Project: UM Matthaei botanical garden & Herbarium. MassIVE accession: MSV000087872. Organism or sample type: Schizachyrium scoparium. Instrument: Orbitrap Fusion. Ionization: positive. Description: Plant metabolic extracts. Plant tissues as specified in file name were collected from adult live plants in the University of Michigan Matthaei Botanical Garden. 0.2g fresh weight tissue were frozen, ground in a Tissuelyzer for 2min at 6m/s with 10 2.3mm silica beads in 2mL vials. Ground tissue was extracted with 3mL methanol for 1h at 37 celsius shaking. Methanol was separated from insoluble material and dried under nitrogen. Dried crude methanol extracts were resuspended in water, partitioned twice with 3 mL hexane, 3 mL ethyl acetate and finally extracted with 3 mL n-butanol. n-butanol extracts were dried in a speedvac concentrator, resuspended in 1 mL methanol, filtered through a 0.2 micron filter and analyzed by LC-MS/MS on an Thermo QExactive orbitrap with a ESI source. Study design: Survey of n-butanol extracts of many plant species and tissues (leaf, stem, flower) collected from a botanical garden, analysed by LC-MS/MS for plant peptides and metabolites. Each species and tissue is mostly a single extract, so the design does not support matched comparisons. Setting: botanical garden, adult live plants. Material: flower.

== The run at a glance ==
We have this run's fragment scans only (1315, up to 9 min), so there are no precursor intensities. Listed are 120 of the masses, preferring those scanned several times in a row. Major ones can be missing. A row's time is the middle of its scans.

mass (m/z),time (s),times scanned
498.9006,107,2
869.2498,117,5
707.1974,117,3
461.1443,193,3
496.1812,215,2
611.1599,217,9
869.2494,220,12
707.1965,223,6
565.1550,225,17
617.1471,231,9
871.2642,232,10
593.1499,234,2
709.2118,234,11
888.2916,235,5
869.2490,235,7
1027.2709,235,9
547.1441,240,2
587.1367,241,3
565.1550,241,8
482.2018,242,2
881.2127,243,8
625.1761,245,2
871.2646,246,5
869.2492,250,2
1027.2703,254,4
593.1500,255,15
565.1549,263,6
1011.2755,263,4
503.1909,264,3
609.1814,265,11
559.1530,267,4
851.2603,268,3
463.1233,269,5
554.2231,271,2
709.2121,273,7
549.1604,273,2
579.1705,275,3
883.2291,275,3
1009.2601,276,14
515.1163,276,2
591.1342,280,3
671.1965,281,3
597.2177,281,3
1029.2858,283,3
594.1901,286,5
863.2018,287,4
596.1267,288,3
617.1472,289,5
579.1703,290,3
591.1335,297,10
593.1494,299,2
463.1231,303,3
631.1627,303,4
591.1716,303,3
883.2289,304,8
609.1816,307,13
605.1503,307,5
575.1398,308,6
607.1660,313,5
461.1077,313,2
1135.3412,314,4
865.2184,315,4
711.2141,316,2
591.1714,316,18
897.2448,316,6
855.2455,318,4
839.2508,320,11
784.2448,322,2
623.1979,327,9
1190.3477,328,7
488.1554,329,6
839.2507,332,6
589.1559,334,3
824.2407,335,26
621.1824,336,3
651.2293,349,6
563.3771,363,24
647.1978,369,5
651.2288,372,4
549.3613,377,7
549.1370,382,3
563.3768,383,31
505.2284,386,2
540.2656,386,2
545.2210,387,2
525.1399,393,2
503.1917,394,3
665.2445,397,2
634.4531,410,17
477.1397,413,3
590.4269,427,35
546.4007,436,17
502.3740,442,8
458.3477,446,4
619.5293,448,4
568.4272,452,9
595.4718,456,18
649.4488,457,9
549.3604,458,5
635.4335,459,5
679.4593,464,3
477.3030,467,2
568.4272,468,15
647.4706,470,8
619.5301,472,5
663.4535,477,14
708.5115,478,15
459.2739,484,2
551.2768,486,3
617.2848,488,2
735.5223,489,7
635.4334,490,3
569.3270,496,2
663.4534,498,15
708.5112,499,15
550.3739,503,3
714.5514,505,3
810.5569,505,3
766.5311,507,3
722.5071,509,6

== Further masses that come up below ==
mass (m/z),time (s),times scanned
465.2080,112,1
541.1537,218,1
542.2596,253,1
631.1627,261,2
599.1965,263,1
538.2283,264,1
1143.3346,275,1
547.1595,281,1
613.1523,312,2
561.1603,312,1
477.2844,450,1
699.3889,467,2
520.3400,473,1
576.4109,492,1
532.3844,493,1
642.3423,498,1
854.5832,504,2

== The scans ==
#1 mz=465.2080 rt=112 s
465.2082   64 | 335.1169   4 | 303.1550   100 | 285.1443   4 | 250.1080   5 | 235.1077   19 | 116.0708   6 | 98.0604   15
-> [M+H]+ of C19H32N2O11; a weak lead is COC1=C(NC(CCC(N)=O)COC2OC(CO)C(O)C(O)C2O)CC(O)(CO)CC1=O or something close to it.
Peak assignments:
98.0604 = C5H8NO+
116.0708 = C5H10NO2+
235.1077 = C12H15N2O3+
250.1080 = C13H16NO4+
303.1550 = C13H23N2O6+ loss of C6H10O5
465.2082 = precursor
Chance of each structure for C19H32N2O11 [M+H]+:
COC1=C(NC(CCC(N)=O)COC2OC(CO)C(O)C(O)C2O)CC(O)(CO)CC1=O: 0.38
COC1=C(NC(CCC(N)=O)COC2C(CO)OC(O)C(O)C2O)CC(O)(CO)CC1=O: 0.18
COC1=C(NC(CO)CCC(N)=O)CC(CO)(OC2C(CO)OC(O)C(O)C2O)CC1=O: 0.03
not listed: 0.41

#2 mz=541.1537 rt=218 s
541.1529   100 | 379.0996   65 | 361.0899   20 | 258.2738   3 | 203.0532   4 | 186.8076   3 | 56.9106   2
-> Likely Sibiricose A5, COc1cc(C=CC(=O)OC2C(O)C(CO)OC2(CO)OC2OC(CO)C(O)C(O)C2O)ccc1O or a close isomer (C22H30O14, [M+Na]+). Likely class: Cinnamic acids and derivatives.
Peak assignments:
203.0532 = C6H12NaO6+
361.0899 = C16H18NaO8+ loss of C6H12O6
379.0996 = C16H20NaO9+ loss of C6H10O5
541.1529 = precursor
Chance of each structure for C22H30O14 [M+Na]+:
Sibiricose A5, COc1cc(C=CC(=O)OC2C(O)C(CO)OC2(CO)OC2OC(CO)C(O)C(O)C2O)ccc1O: 0.08
COc1cc(C=CC(=O)OCC2OC(CO)(OC3OC(CO)C(O)C(O)C3O)C(O)C2O)ccc1O: 0.04
not listed: 0.88

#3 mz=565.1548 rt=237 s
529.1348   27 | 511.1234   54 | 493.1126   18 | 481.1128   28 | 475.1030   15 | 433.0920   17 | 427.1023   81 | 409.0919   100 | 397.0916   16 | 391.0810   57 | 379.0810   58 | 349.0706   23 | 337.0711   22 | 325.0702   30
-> [M+H]+ of Isoschaftoside (C26H28O14); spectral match. O=c1cc(-c2ccc(O)cc2)oc2c(C3OC(CO)C(O)C(O)C3O)c(O)c(C3OCC(O)C(O)C3O)c(O)c12 Alternative with the same formula: Schaftoside (O=c1cc(-c2ccc(O)cc2)oc2c(C3OCC(O)C(O)C3O)c(O)c(C3OC(CO)C(O)C(O)C3O)c(O)c12).
Peak assignments:
325.0702 = C18H13O6+
337.0711 = C19H13O6+
397.0916 = C21H17O8+ loss of C5H12O6
427.1023 = C22H19O9+ loss of C4H10O5
433.0920 = C24H17O8+
475.1030 = C26H19O9+
481.1128 = C25H21O10+
493.1126 = C26H21O10+
511.1234 = C26H23O11+ loss of 3 H2O
529.1348 = C26H25O12+ loss of 2 H2O

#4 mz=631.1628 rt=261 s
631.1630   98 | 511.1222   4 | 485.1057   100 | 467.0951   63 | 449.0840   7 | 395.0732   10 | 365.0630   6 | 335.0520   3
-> [M+Na]+ of C28H32O15; a weak lead is COc1cc(-c2cc(=O)c3c(O)c(C4OC(CO)C(O)C(O)C4OC4OC(C)C(O)C(O)C4O)c(O)cc3o2)ccc1O or something close to it. Likely class: Flavonoids.
Peak assignments:
365.0630 = C18H14NaO7+
395.0732 = C19H16NaO8+
449.0840 = C22H18NaO9+ loss of C6H14O6
467.0951 = C22H20NaO10+ loss of C6H12O5
485.1057 = C22H22NaO11+ loss of C6H10O4
631.1630 = precursor
Chance of each structure for C28H32O15 [M+Na]+:
COc1cc(-c2cc(=O)c3c(O)c(C4OC(CO)C(O)C(O)C4OC4OC(C)C(O)C(O)C4O)c(O)cc3o2)ccc1O: 0.10
not listed: 0.90

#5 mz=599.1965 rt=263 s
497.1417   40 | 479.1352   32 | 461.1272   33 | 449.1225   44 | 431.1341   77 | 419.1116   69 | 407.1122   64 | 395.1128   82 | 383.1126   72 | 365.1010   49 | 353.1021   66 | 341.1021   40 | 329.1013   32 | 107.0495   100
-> [M+H]+ of C27H34O15, probably Phloretin + C-Hex, C-Hex, O=C(CCc1ccc(O)cc1)c1c(O)c(C2OC(CO)C(O)C(O)C2O)c(O)c(C2OC(CO)C(O)C(O)C2O)c1O. Likely class: Linear 1,3-diarylpropanoids.
Peak assignments:
107.0495 = C7H7O+ hydroxybenzyl
329.1013 = C18H17O6+
341.1021 = C19H17O6+
419.1116 = C24H19O7+
431.1341 = C22H23O9+ loss of C5H12O6
449.1225 = C25H21O8+
461.1272 = C19H25O13+ loss of C8H10O2
479.1352 = C26H23O9+
Chance of each structure for C27H34O15 [M+H]+:
Phloretin + C-Hex, C-Hex, O=C(CCc1ccc(O)cc1)c1c(O)c(C2OC(CO)C(O)C(O)C2O)c(O)c(C2OC(CO)C(O)C(O)C2O)c1O: 0.75
O=C(CCc1cc(C2OC(CO)C(O)C(O)C2O)c(O)c(C2OC(CO)C(O)C(O)C2O)c1)c1c(O)cc(O)cc1O: 0.04
not listed: 0.21

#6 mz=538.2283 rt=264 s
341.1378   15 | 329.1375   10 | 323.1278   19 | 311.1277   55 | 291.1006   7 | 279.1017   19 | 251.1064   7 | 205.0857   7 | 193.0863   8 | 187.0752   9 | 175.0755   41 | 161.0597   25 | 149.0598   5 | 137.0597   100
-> Level 2: Dehydrodiconiferyl alcohol 4-O-beta-D-glucopyranoside | C26H32O11 | [M+NH4]+ | COc1cc(C2Oc3c(OC)cc(C=CCO)cc3C2CO)ccc1OC1OC(CO)C(O)C(O)C1O Stereochemistry is not determined.
Peak assignments:
137.0597 = C8H9O2+
149.0598 = C9H9O2+
161.0597 = C10H9O2+
175.0755 = C11H11O2+
187.0752 = C12H11O2+
193.0863 = C11H13O3+
205.0857 = C12H13O3+
251.1064 = C17H15O2+
279.1017 = C18H15O3+
291.1006 = C19H15O3+
311.1277 = C19H19O4+
329.1375 = C19H21O5+
341.1378 = C20H21O5+ loss of C6H15NO6

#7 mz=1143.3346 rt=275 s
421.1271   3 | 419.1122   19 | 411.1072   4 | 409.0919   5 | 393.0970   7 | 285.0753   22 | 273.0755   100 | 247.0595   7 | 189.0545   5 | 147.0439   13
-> [2M+Na]+ of C24H32O15; a weak lead is COc1cc(C=CC(=O)OC2C(O)C(CO)OC2(CO)OC2OC(COC(C)=O)C(O)C(O)C2O)ccc1O or something close to it. Another ion of the same compound would help confirm this.
Peak assignments:
147.0439 = C9H7O2+
189.0545 = C11H9O3+
247.0595 = C13H11O5+
273.0755 = C15H13O5+
285.0753 = C16H13O5+
393.0970 = C22H17O7+

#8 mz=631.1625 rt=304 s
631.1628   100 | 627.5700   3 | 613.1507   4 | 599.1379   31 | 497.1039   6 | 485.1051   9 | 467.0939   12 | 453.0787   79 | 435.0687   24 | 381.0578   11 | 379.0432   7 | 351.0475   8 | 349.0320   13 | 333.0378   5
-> [M+Na]+ of C28H32O15; a weak lead is COc1cc2oc(-c3ccc(O)c(O)c3)cc(=O)c2c(O)c1C1OC(CO)C(O)C(O)C1OC1OC(C)C(O)C(O)C1O or something close to it. Likely class: Flavonoids.
Peak assignments:
333.0378 = C17H10NaO6+
349.0320 = C17H10NaO7+
351.0475 = C17H12NaO7+
379.0432 = C18H12NaO8+
381.0578 = C18H14NaO8+
435.0687 = C21H16NaO9+ loss of C7H16O6
453.0787 = C21H18NaO10+ loss of C7H14O5
467.0939 = C22H20NaO10+ loss of C6H12O5
485.1051 = C22H22NaO11+ loss of C6H10O4
497.1039 = C23H22NaO11+ loss of C5H10O4
599.1379 = C27H28NaO14+ loss of CH4O
613.1507 = C28H30NaO14+ loss of H2O
631.1628 = precursor

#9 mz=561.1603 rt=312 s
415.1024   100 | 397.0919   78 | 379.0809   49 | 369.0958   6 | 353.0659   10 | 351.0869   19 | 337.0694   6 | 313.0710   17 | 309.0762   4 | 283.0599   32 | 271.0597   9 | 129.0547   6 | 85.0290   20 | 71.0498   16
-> Likely cassiaoccidentalin A, CC1OC(c2c(O)cc3oc(-c4ccc(O)cc4)cc(=O)c3c2O)C(OC2OC(C)C(O)C(O)C2O)C(=O)C1O or a close isomer (C27H28O13, [M+H]+). Likely class: Flavonoids.
Peak assignments:
71.0498 = C4H7O+
85.0290 = C4H5O2+
129.0547 = C6H9O3+
271.0597 = C15H11O5+
283.0599 = C16H11O5+
309.0762 = C18H13O5+
313.0710 = C17H13O6+
337.0694 = C19H13O6+
351.0869 = C20H15O6+
353.0659 = C19H13O7+
369.0958 = C20H17O7+ loss of C7H12O6
379.0809 = C21H15O7+ loss of C6H14O6
397.0919 = C21H17O8+ loss of C6H12O5
415.1024 = C21H19O9+ loss of C6H10O4
Chance of each structure for C27H28O13 [M+H]+:
cassiaoccidentalin A, CC1OC(c2c(O)cc3oc(-c4ccc(O)cc4)cc(=O)c3c2O)C(OC2OC(C)C(O)C(O)C2O)C(=O)C1O: 0.16
CC1OC(c2c(O)cc(O)c3c(=O)cc(-c4ccc(O)cc4)oc23)C(OC2OC(C)C(O)C(O)C2O)C(=O)C1O: 0.04
not listed: 0.80

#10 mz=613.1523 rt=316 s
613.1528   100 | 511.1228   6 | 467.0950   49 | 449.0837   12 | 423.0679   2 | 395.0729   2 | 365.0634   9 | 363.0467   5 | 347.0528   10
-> [M+Na]+ of C28H30O14; a weak lead is 3'-O-Methylmaysin, COc1cc(-c2cc(=O)c3c(O)c(C4OC(C)C(=O)C(O)C4OC4OC(C)C(O)C(O)C4O)c(O)cc3o2)ccc1O or something close to it. Likely class: Flavonoids.
Peak assignments:
347.0528 = C18H12NaO6+
363.0467 = C18H12NaO7+
365.0634 = C18H14NaO7+
423.0679 = C20H16NaO9+ loss of C8H14O5
449.0837 = C22H18NaO9+ loss of C6H12O5
467.0950 = C22H20NaO10+ loss of C6H10O4
613.1528 = precursor

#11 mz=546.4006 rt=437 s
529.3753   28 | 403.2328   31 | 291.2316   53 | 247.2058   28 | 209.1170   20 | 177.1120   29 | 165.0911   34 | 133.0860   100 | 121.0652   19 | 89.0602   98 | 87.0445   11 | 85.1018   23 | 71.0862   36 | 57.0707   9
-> [M+NH4]+ of C29H52O8; a weak lead is CCCCCCCCCc1ccc(OCCOCCOCCOCCOCCOCCOCCO)cc1 or something close to it. Likely class: Benzene and substituted derivatives.
Peak assignments:
57.0707 = C4H9+
71.0862 = C5H11+
85.1018 = C6H13+
87.0445 = C4H7O2+
121.0652 = C8H9O+
165.0911 = C10H13O2+
209.1170 = C12H17O3+
247.2058 = C17H27O+
291.2316 = C19H31O2+
403.2328 = C20H35O8+ loss of C9H21N
529.3753 = C29H53O8+ loss of NH3
Chance of each structure for C29H52O8 [M+NH4]+:
CCCCCCCCCc1ccc(OCCOCCOCCOCCOCCOCCOCCO)cc1: 0.22
CCCCCCC(C)(C)c1ccc(OCCOCCOCCOCCOCCOCCOCCO)cc1: 0.18
not listed: 0.60

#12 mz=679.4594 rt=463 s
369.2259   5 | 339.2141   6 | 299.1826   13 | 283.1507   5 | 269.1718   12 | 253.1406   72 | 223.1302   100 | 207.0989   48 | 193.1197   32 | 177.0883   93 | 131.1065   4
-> [M+Na]+ of C33H68O12, probably PPG (11), CC(O)COC(C)COC(C)COC(C)COC(C)COC(C)COC(C)COC(C)COC(C)COC(C)COC(C)CO. Another ion of the same compound would help confirm this.
Peak assignments:
131.1065 = C7H15O2+
269.1718 = C13H26NaO4+
299.1826 = C14H28NaO5+

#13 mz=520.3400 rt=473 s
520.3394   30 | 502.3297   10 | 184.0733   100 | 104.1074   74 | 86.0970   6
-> [M+H]+ of LPC 18:2, C26H50NO7P (rule-based lipid annotation).
Peak assignments:
86.0970 = C5H12N+
104.1074 = C5H14NO+
184.0733 = C5H15NO4P+
502.3297 = C26H49NO6P+ loss of H2O
520.3394 = precursor

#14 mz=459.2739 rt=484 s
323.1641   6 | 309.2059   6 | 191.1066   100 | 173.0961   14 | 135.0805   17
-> [M+H]+ of C27H38O6, probably CCCCOCCOCC(O)COc1ccc(C(C)(C)c2ccc(OCC3CO3)cc2)cc1. Likely class: Benzene and substituted derivatives.
Peak assignments:
135.0805 = C9H11O+
173.0961 = C12H13O+
191.1066 = C12H15O2+ (*C(C)(C)c1ccc(OCC2CO2)cc1)
309.2059 = C18H29O4+ (*C(C)(C)c1ccc(OCC(O)COCCOCCCC)cc1)
Chance of each structure for C27H38O6 [M+H]+:
CCCCOCCOCC(O)COc1ccc(C(C)(C)c2ccc(OCC3CO3)cc2)cc1: 0.71
not listed: 0.29

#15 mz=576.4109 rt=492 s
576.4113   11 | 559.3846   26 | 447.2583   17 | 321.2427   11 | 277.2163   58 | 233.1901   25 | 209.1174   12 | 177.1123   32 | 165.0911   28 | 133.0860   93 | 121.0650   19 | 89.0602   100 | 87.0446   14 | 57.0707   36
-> [M+NH4]+ of C30H54O9; best candidate, uncertain: Anapoe-X-114, CC(C)(C)CC(C)(C)c1ccc(OCCOCCOCCOCCOCCOCCOCCOCCO)cc1.
Peak assignments:
57.0707 = C4H9+
87.0446 = C4H7O2+
89.0602 = C4H9O2+
121.0650 = C8H9O+
133.0860 = C6H13O3+
165.0911 = C10H13O2+
177.1123 = C8H17O4+
209.1174 = C12H17O3+
233.1901 = C16H25O+
277.2163 = C18H29O2+
447.2583 = C22H39O9+ loss of C8H19N
559.3846 = C30H55O9+ loss of NH3
576.4113 = precursor
Chance of each structure for C30H54O9 [M+NH4]+:
Anapoe-X-114, CC(C)(C)CC(C)(C)c1ccc(OCCOCCOCCOCCOCCOCCOCCOCCO)cc1: 0.54
CCCCCCCCc1ccc(OCCOCCOCCOCCOCCOCCOCCOCCO)cc1: 0.11
not listed: 0.35

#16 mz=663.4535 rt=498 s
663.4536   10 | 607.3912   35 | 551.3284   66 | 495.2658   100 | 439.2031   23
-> Level 2: Tris(2,4-di-tert-butylphenyl)phosphate | C42H63O4P | [M+H]+ | CC(C)(C)c1cc(C(C)(C)C)ccc1OP(=O)(Oc1ccc(C(C)(C)C)cc1C(C)(C)C)Oc1ccc(C(C)(C)C)cc1C(C)(C)C Stereochemistry is not determined.
Peak assignments:
439.2031 = C26H32O4P+
495.2658 = C30H40O4P+ loss of C12H24
551.3284 = C34H48O4P+ loss of C8H16
607.3912 = C38H56O4P+ loss of C4H8
663.4536 = precursor

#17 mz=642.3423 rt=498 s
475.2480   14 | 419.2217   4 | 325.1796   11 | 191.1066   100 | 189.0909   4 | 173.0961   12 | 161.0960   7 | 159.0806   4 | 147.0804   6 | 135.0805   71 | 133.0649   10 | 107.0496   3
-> [M+NH4]+ of C39H44O7, probably CC(C)(c1ccc(OCC(O)COc2ccc(C(C)(C)c3ccc(OCC4CO4)cc3)cc2)cc1)c1ccc(OCC2CO2)cc1. Likely class: Benzene and substituted derivatives.
Peak assignments:
133.0649 = C9H9O+
135.0805 = C9H11O+
147.0804 = C10H11O+
161.0960 = C11H13O+
173.0961 = C12H13O+
191.1066 = C12H15O2+ (*C(C)(C)c1ccc(OCC2CO2)cc1)
325.1796 = C21H25O3+
475.2480 = C30H35O5+ loss of C9H13NO2
Chance of each structure for C39H44O7 [M+NH4]+:
CC(C)(c1ccc(OCC(O)COc2ccc(C(C)(C)c3ccc(OCC4CO4)cc3)cc2)cc1)c1ccc(OCC2CO2)cc1: 0.70
not listed: 0.30

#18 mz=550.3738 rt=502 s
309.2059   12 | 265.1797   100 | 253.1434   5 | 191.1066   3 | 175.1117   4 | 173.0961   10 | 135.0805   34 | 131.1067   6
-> [M+NH4]+ of C31H48O7; best candidate, uncertain: CCCCOCCOCC(O)COc1ccc(C(C)(C)c2ccc(OCC(O)COCCCC)cc2)cc1. Likely class: Benzene and substituted derivatives.
Peak assignments:
131.1067 = C7H15O2+
135.0805 = C9H11O+
173.0961 = C12H13O+
253.1434 = C14H21O4+
265.1797 = C16H25O3+
309.2059 = C18H29O4+
Chance of each structure for C31H48O7 [M+NH4]+:
CCCCOCCOCC(O)COc1ccc(C(C)(C)c2ccc(OCC(O)COCCCC)cc2)cc1: 0.65
CC(C)COCCOCC(O)COc1ccc(C(C)(C)c2ccc(OCC(O)COCC(C)C)cc2)cc1 (in silico): 0.03
not listed: 0.32

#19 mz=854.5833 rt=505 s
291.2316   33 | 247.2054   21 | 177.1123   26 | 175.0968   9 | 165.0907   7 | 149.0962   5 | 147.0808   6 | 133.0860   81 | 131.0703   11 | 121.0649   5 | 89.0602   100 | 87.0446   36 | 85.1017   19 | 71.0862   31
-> [M+NH4]+ of C43H80O15; a weak lead is CCCCCCCCCc1ccc(OCCOCCOCCOCCOCCOCCOCCOCCOCCOCCOCCOCCOCCOCCO)cc1 or something close to it.
Peak assignments:
71.0862 = C5H11+
85.1017 = C6H13+
87.0446 = C4H7O2+
89.0602 = C4H9O2+
121.0649 = C8H9O+
131.0703 = C6H11O3+
133.0860 = C6H13O3+
147.0808 = C10H11O+
149.0962 = C10H13O+
165.0907 = C10H13O2+
175.0968 = C8H15O4+
177.1123 = C8H17O4+
247.2054 = C17H27O+
291.2316 = C19H31O2+
Chance of each structure for C43H80O15 [M+NH4]+:
CCCCCCCCCc1ccc(OCCOCCOCCOCCOCCOCCOCCOCCOCCOCCOCCOCCOCCOCCO)cc1: 0.33
CCC(C)CCC(CC)c1ccc(OCCOCCOCCOCCOCCOCCOCCOCCOCCOCCOCCOCCOCCOCCO)cc1: 0.06
CCCCCCC(C)(C)c1ccc(OCCOCCOCCOCCOCCOCCOCCOCCOCCOCCOCCOCCOCCOCCO)cc1: 0.04
not listed: 0.57

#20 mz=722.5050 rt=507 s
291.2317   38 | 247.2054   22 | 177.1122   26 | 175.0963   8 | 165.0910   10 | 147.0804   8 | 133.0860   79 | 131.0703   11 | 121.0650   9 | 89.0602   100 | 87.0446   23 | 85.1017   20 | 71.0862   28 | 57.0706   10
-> [M+NH4]+ of C37H68O12; a weak lead is CCCCCCCCCc1ccc(OCCOCCOCCOCCOCCOCCOCCOCCOCCOCCOCCO)cc1 or something close to it. Likely class: Phenol ethers.
Peak assignments:
57.0706 = C4H9+
71.0862 = C5H11+
85.1017 = C6H13+
87.0446 = C4H7O2+
89.0602 = C4H9O2+
121.0650 = C8H9O+
131.0703 = C6H11O3+
133.0860 = C6H13O3+
147.0804 = C10H11O+
165.0910 = C10H13O2+
175.0963 = C8H15O4+
177.1122 = C8H17O4+
247.2054 = C17H27O+
291.2317 = C19H31O2+
Chance of each structure for C37H68O12 [M+NH4]+:
CCCCCCCCCc1ccc(OCCOCCOCCOCCOCCOCCOCCOCCOCCOCCOCCO)cc1: 0.37
CCCCCCC(C)(C)c1ccc(OCCOCCOCCOCCOCCOCCOCCOCCOCCOCCOCCO)cc1: 0.11
CCC(C)CCC(CC)c1ccc(OCCOCCOCCOCCOCCOCCOCCOCCOCCOCCOCCO)cc1: 0.06
not listed: 0.46

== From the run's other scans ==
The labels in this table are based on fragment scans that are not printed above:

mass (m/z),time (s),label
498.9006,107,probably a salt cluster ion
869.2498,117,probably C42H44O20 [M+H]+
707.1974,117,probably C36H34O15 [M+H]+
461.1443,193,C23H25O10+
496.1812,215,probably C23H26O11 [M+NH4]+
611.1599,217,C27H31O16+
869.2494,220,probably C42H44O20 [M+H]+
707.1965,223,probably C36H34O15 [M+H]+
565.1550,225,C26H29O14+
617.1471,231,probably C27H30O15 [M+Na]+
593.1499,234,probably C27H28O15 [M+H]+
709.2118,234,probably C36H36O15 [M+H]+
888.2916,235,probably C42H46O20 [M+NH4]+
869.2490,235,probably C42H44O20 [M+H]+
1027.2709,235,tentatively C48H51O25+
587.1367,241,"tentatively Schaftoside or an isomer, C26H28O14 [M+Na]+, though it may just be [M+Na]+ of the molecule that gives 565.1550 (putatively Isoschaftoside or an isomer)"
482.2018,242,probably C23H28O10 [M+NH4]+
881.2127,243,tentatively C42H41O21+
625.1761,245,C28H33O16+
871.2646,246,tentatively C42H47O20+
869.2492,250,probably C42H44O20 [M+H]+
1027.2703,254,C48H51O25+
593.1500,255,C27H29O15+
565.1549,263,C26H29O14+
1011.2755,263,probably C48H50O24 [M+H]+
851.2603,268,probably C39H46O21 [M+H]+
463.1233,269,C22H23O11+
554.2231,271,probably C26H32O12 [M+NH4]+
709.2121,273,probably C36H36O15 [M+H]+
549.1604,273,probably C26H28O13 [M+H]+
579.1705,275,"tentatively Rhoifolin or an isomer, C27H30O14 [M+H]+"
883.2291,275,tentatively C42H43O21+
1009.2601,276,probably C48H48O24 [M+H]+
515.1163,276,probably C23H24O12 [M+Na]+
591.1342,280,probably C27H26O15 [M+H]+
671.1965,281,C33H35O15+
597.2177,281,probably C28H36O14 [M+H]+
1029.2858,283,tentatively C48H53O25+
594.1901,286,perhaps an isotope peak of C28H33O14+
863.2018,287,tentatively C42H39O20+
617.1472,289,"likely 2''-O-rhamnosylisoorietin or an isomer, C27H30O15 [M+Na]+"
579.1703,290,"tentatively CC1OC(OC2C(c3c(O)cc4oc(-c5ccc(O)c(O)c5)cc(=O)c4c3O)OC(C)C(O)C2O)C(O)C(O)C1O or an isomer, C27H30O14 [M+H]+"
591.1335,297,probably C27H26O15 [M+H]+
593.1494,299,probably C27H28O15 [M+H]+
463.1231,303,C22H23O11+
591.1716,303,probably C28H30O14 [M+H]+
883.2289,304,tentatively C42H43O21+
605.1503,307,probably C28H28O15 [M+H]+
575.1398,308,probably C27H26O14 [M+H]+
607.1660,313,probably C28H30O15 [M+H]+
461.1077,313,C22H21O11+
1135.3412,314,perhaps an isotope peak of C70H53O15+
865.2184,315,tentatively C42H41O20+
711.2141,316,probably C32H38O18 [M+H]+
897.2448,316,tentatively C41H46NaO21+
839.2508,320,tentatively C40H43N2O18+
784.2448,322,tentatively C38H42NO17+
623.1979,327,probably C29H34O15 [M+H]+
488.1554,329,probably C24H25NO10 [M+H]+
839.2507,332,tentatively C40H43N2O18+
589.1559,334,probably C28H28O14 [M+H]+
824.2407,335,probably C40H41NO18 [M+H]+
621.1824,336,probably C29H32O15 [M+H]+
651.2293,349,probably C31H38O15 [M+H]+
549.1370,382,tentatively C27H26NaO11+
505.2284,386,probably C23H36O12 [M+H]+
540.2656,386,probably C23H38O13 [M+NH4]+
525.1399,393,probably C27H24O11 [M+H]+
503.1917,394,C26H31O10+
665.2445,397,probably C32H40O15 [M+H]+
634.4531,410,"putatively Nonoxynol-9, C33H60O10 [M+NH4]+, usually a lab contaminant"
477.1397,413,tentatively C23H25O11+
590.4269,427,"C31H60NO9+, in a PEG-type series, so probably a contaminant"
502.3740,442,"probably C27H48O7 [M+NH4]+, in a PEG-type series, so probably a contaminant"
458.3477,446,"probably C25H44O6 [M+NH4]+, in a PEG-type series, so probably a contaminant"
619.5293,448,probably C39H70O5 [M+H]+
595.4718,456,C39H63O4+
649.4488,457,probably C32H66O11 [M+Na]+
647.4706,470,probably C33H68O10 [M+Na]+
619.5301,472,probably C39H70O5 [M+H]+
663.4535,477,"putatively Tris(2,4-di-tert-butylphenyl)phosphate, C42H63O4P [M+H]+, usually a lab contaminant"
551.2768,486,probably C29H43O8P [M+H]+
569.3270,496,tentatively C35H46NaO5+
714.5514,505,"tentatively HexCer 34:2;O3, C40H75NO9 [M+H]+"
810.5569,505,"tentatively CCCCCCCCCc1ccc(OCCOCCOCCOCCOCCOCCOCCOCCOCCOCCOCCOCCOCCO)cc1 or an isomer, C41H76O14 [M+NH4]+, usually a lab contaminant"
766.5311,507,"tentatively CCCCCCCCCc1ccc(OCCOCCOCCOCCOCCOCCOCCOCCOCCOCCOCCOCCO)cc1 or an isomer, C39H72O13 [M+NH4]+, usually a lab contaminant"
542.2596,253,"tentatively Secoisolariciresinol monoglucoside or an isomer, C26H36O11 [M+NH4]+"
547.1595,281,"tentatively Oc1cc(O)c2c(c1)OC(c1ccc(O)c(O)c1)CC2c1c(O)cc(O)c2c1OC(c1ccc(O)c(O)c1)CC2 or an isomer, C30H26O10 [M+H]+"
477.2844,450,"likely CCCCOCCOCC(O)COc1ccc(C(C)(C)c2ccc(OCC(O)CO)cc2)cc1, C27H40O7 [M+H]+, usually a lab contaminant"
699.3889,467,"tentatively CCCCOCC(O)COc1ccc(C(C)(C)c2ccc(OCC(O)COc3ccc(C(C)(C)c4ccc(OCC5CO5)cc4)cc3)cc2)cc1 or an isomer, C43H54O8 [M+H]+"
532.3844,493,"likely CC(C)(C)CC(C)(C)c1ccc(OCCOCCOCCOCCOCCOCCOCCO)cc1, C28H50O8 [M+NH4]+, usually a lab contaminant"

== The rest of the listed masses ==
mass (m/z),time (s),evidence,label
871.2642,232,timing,probably [M+H]+ of the molecule that gives 888.2916 (C42H46O20)
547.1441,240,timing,probably [M+H-H2O]+ of the molecule that gives 565.1550 (putatively Isoschaftoside or an isomer)
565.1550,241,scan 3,"putatively Isoschaftoside or an isomer, C26H28O14 [M+H]+"
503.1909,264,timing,probably [M+H-H2O]+ of the molecule that gives 538.2283 (C26H32O11)
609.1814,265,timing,probably [M+H]+ of the molecule that gives 631.1627 (C28H32O15)
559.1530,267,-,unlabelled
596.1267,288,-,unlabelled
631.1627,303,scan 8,"tentatively COc1cc2oc(-c3ccc(O)c(O)c3)cc(=O)c2c(O)c1C1OC(CO)C(O)C(O)C1OC1OC(C)C(O)C(O)C1O or an isomer, C28H32O15 [M+Na]+"
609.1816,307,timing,probably [M+H]+ of the molecule that gives 631.1627 (C28H32O15)
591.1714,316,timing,probably [M+H]+ of the molecule that gives 613.1523 (tentatively 3'-O-Methylmaysin or an isomer)
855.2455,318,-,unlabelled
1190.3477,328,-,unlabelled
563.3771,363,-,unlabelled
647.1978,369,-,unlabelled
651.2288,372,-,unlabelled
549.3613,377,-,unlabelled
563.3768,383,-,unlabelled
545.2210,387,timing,probably [M+Na]+ of the molecule that gives 540.2656 (C23H38O13)
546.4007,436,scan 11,"tentatively CCCCCCCCCc1ccc(OCCOCCOCCOCCOCCOCCOCCO)cc1 or an isomer, C29H52O8 [M+NH4]+, usually a lab contaminant"
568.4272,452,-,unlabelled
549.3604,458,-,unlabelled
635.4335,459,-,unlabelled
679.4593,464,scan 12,"likely PPG (11), C33H68O12 [M+Na]+, usually a lab contaminant"
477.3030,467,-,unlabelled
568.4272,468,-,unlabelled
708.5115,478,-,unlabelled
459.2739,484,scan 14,"likely CCCCOCCOCC(O)COc1ccc(C(C)(C)c2ccc(OCC3CO3)cc2)cc1, C27H38O6 [M+H]+, usually a lab contaminant"
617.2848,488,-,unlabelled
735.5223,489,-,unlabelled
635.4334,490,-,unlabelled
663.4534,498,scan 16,"putatively Tris(2,4-di-tert-butylphenyl)phosphate, C42H63O4P [M+H]+, usually a lab contaminant"
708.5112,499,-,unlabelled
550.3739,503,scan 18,"tentatively CCCCOCCOCC(O)COc1ccc(C(C)(C)c2ccc(OCC(O)COCCCC)cc2)cc1, C31H48O7 [M+NH4]+, usually a lab contaminant"
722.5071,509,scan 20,"tentatively CCCCCCCCCc1ccc(OCCOCCOCCOCCOCCOCCOCCOCCOCCOCCOCCO)cc1 or an isomer, C37H68O12 [M+NH4]+, usually a lab contaminant"
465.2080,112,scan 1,"tentatively COC1=C(NC(CCC(N)=O)COC2OC(CO)C(O)C(O)C2O)CC(O)(CO)CC1=O or an isomer, C19H32N2O11 [M+H]+"
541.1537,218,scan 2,"likely Sibiricose A5 or an isomer, C22H30O14 [M+Na]+"
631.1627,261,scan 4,"tentatively COc1cc(-c2cc(=O)c3c(O)c(C4OC(CO)C(O)C(O)C4OC4OC(C)C(O)C(O)C4O)c(O)cc3o2)ccc1O or an isomer, C28H32O15 [M+Na]+"
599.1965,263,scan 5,"likely Phloretin + C-Hex, C-Hex, C27H34O15 [M+H]+"
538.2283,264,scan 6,"putatively Dehydrodiconiferyl alcohol 4-O-beta-D-glucopyranoside or an isomer, C26H32O11 [M+NH4]+"
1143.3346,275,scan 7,"tentatively COc1cc(C=CC(=O)OC2C(O)C(CO)OC2(CO)OC2OC(COC(C)=O)C(O)C(O)C2O)ccc1O or an isomer, C24H32O15 [2M+Na]+"
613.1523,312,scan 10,"tentatively 3'-O-Methylmaysin or an isomer, C28H30O14 [M+Na]+"
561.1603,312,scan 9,"likely cassiaoccidentalin A or an isomer, C27H28O13 [M+H]+"
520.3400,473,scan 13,"LPC 18:2, C26H50NO7P [M+H]+"
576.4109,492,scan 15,"tentatively Anapoe-X-114, C30H54O9 [M+NH4]+, usually a lab contaminant"
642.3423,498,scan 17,"likely CC(C)(c1ccc(OCC(O)COc2ccc(C(C)(C)c3ccc(OCC4CO4)cc3)cc2)cc1)c1ccc(OCC2CO2)cc1, C39H44O7 [M+NH4]+, usually a lab contaminant"
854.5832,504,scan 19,"tentatively CCCCCCCCCc1ccc(OCCOCCOCCOCCOCCOCCOCCOCCOCCOCCOCCOCCOCCOCCO)cc1 or an isomer, C43H80O15 [M+NH4]+, usually a lab contaminant"

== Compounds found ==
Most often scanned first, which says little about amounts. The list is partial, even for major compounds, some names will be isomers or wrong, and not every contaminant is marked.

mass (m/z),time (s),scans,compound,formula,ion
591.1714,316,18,tentatively 3'-O-Methylmaysin or an isomer,C28H30O14,probably [M+H]+
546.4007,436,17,"tentatively CCCCCCCCCc1ccc(OCCOCCOCCOCCOCCOCCOCCO)cc1 or an isomer, usually a lab contaminant",C29H52O8,[M+NH4]+
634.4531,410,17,"putatively Nonoxynol-9, usually a lab contaminant",C33H60O10,[M+NH4]+
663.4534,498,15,"putatively Tris(2,4-di-tert-butylphenyl)phosphate, usually a lab contaminant",C42H63O4P,[M+H]+
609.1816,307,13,tentatively COc1cc2oc(-c3ccc(O)c(O)c3)cc(=O)c2c(O)c1C1OC(CO)C(O)C(O)C1OC1OC(C)C(O)C(O)C1O or an isomer,C28H32O15,probably [M+H]+
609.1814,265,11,tentatively COc1cc(-c2cc(=O)c3c(O)c(C4OC(CO)C(O)C(O)C4OC4OC(C)C(O)C(O)C4O)c(O)cc3o2)ccc1O or an isomer,C28H32O15,probably [M+H]+
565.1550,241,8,putatively Isoschaftoside or an isomer,C26H28O14,[M+H]+
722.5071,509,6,"tentatively CCCCCCCCCc1ccc(OCCOCCOCCOCCOCCOCCOCCOCCOCCOCCOCCO)cc1 or an isomer, usually a lab contaminant",C37H68O12,[M+NH4]+
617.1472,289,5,likely 2''-O-rhamnosylisoorietin or an isomer,C27H30O15,[M+Na]+
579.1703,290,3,tentatively CC1OC(OC2C(c3c(O)cc4oc(-c5ccc(O)c(O)c5)cc(=O)c4c3O)OC(C)C(O)C2O)C(O)C(O)C1O or an isomer,C27H30O14,[M+H]+
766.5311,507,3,"tentatively CCCCCCCCCc1ccc(OCCOCCOCCOCCOCCOCCOCCOCCOCCOCCOCCOCCO)cc1 or an isomer, usually a lab contaminant",C39H72O13,[M+NH4]+
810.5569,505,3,"tentatively CCCCCCCCCc1ccc(OCCOCCOCCOCCOCCOCCOCCOCCOCCOCCOCCOCCOCCO)cc1 or an isomer, usually a lab contaminant",C41H76O14,[M+NH4]+
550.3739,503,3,"tentatively CCCCOCCOCC(O)COc1ccc(C(C)(C)c2ccc(OCC(O)COCCCC)cc2)cc1, usually a lab contaminant",C31H48O7,[M+NH4]+
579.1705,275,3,tentatively Rhoifolin or an isomer,C27H30O14,[M+H]+
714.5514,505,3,tentatively HexCer 34:2;O3,C40H75NO9,[M+H]+
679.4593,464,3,"likely PPG (11), usually a lab contaminant",C33H68O12,[M+Na]+
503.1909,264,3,putatively Dehydrodiconiferyl alcohol 4-O-beta-D-glucopyranoside or an isomer,C26H32O11,probably [M+H-H2O]+
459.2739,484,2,"likely CCCCOCCOCC(O)COc1ccc(C(C)(C)c2ccc(OCC3CO3)cc2)cc1, usually a lab contaminant",C27H38O6,[M+H]+
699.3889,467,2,tentatively CCCCOCC(O)COc1ccc(C(C)(C)c2ccc(OCC(O)COc3ccc(C(C)(C)c4ccc(OCC5CO5)cc4)cc3)cc2)cc1 or an isomer,C43H54O8,[M+H]+
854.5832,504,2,"tentatively CCCCCCCCCc1ccc(OCCOCCOCCOCCOCCOCCOCCOCCOCCOCCOCCOCCOCCOCCO)cc1 or an isomer, usually a lab contaminant",C43H80O15,[M+NH4]+
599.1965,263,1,"likely Phloretin + C-Hex, C-Hex",C27H34O15,[M+H]+
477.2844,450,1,"likely CCCCOCCOCC(O)COc1ccc(C(C)(C)c2ccc(OCC(O)CO)cc2)cc1, usually a lab contaminant",C27H40O7,[M+H]+
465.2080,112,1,tentatively COC1=C(NC(CCC(N)=O)COC2OC(CO)C(O)C(O)C2O)CC(O)(CO)CC1=O or an isomer,C19H32N2O11,[M+H]+
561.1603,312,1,likely cassiaoccidentalin A or an isomer,C27H28O13,[M+H]+
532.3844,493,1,"likely CC(C)(C)CC(C)(C)c1ccc(OCCOCCOCCOCCOCCOCCOCCO)cc1, usually a lab contaminant",C28H50O8,[M+NH4]+
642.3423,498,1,"likely CC(C)(c1ccc(OCC(O)COc2ccc(C(C)(C)c3ccc(OCC4CO4)cc3)cc2)cc1)c1ccc(OCC2CO2)cc1, usually a lab contaminant",C39H44O7,[M+NH4]+
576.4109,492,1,"tentatively Anapoe-X-114, usually a lab contaminant",C30H54O9,[M+NH4]+
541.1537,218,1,likely Sibiricose A5 or an isomer,C22H30O14,[M+Na]+
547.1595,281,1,tentatively Oc1cc(O)c2c(c1)OC(c1ccc(O)c(O)c1)CC2c1c(O)cc(O)c2c1OC(c1ccc(O)c(O)c1)CC2 or an isomer,C30H26O10,[M+H]+
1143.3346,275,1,tentatively COc1cc(C=CC(=O)OC2C(O)C(CO)OC2(CO)OC2OC(COC(C)=O)C(O)C(O)C2O)ccc1O or an isomer,C24H32O15,[2M+Na]+
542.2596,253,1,tentatively Secoisolariciresinol monoglucoside or an isomer,C26H36O11,[M+NH4]+
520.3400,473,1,LPC 18:2,C26H50NO7P,[M+H]+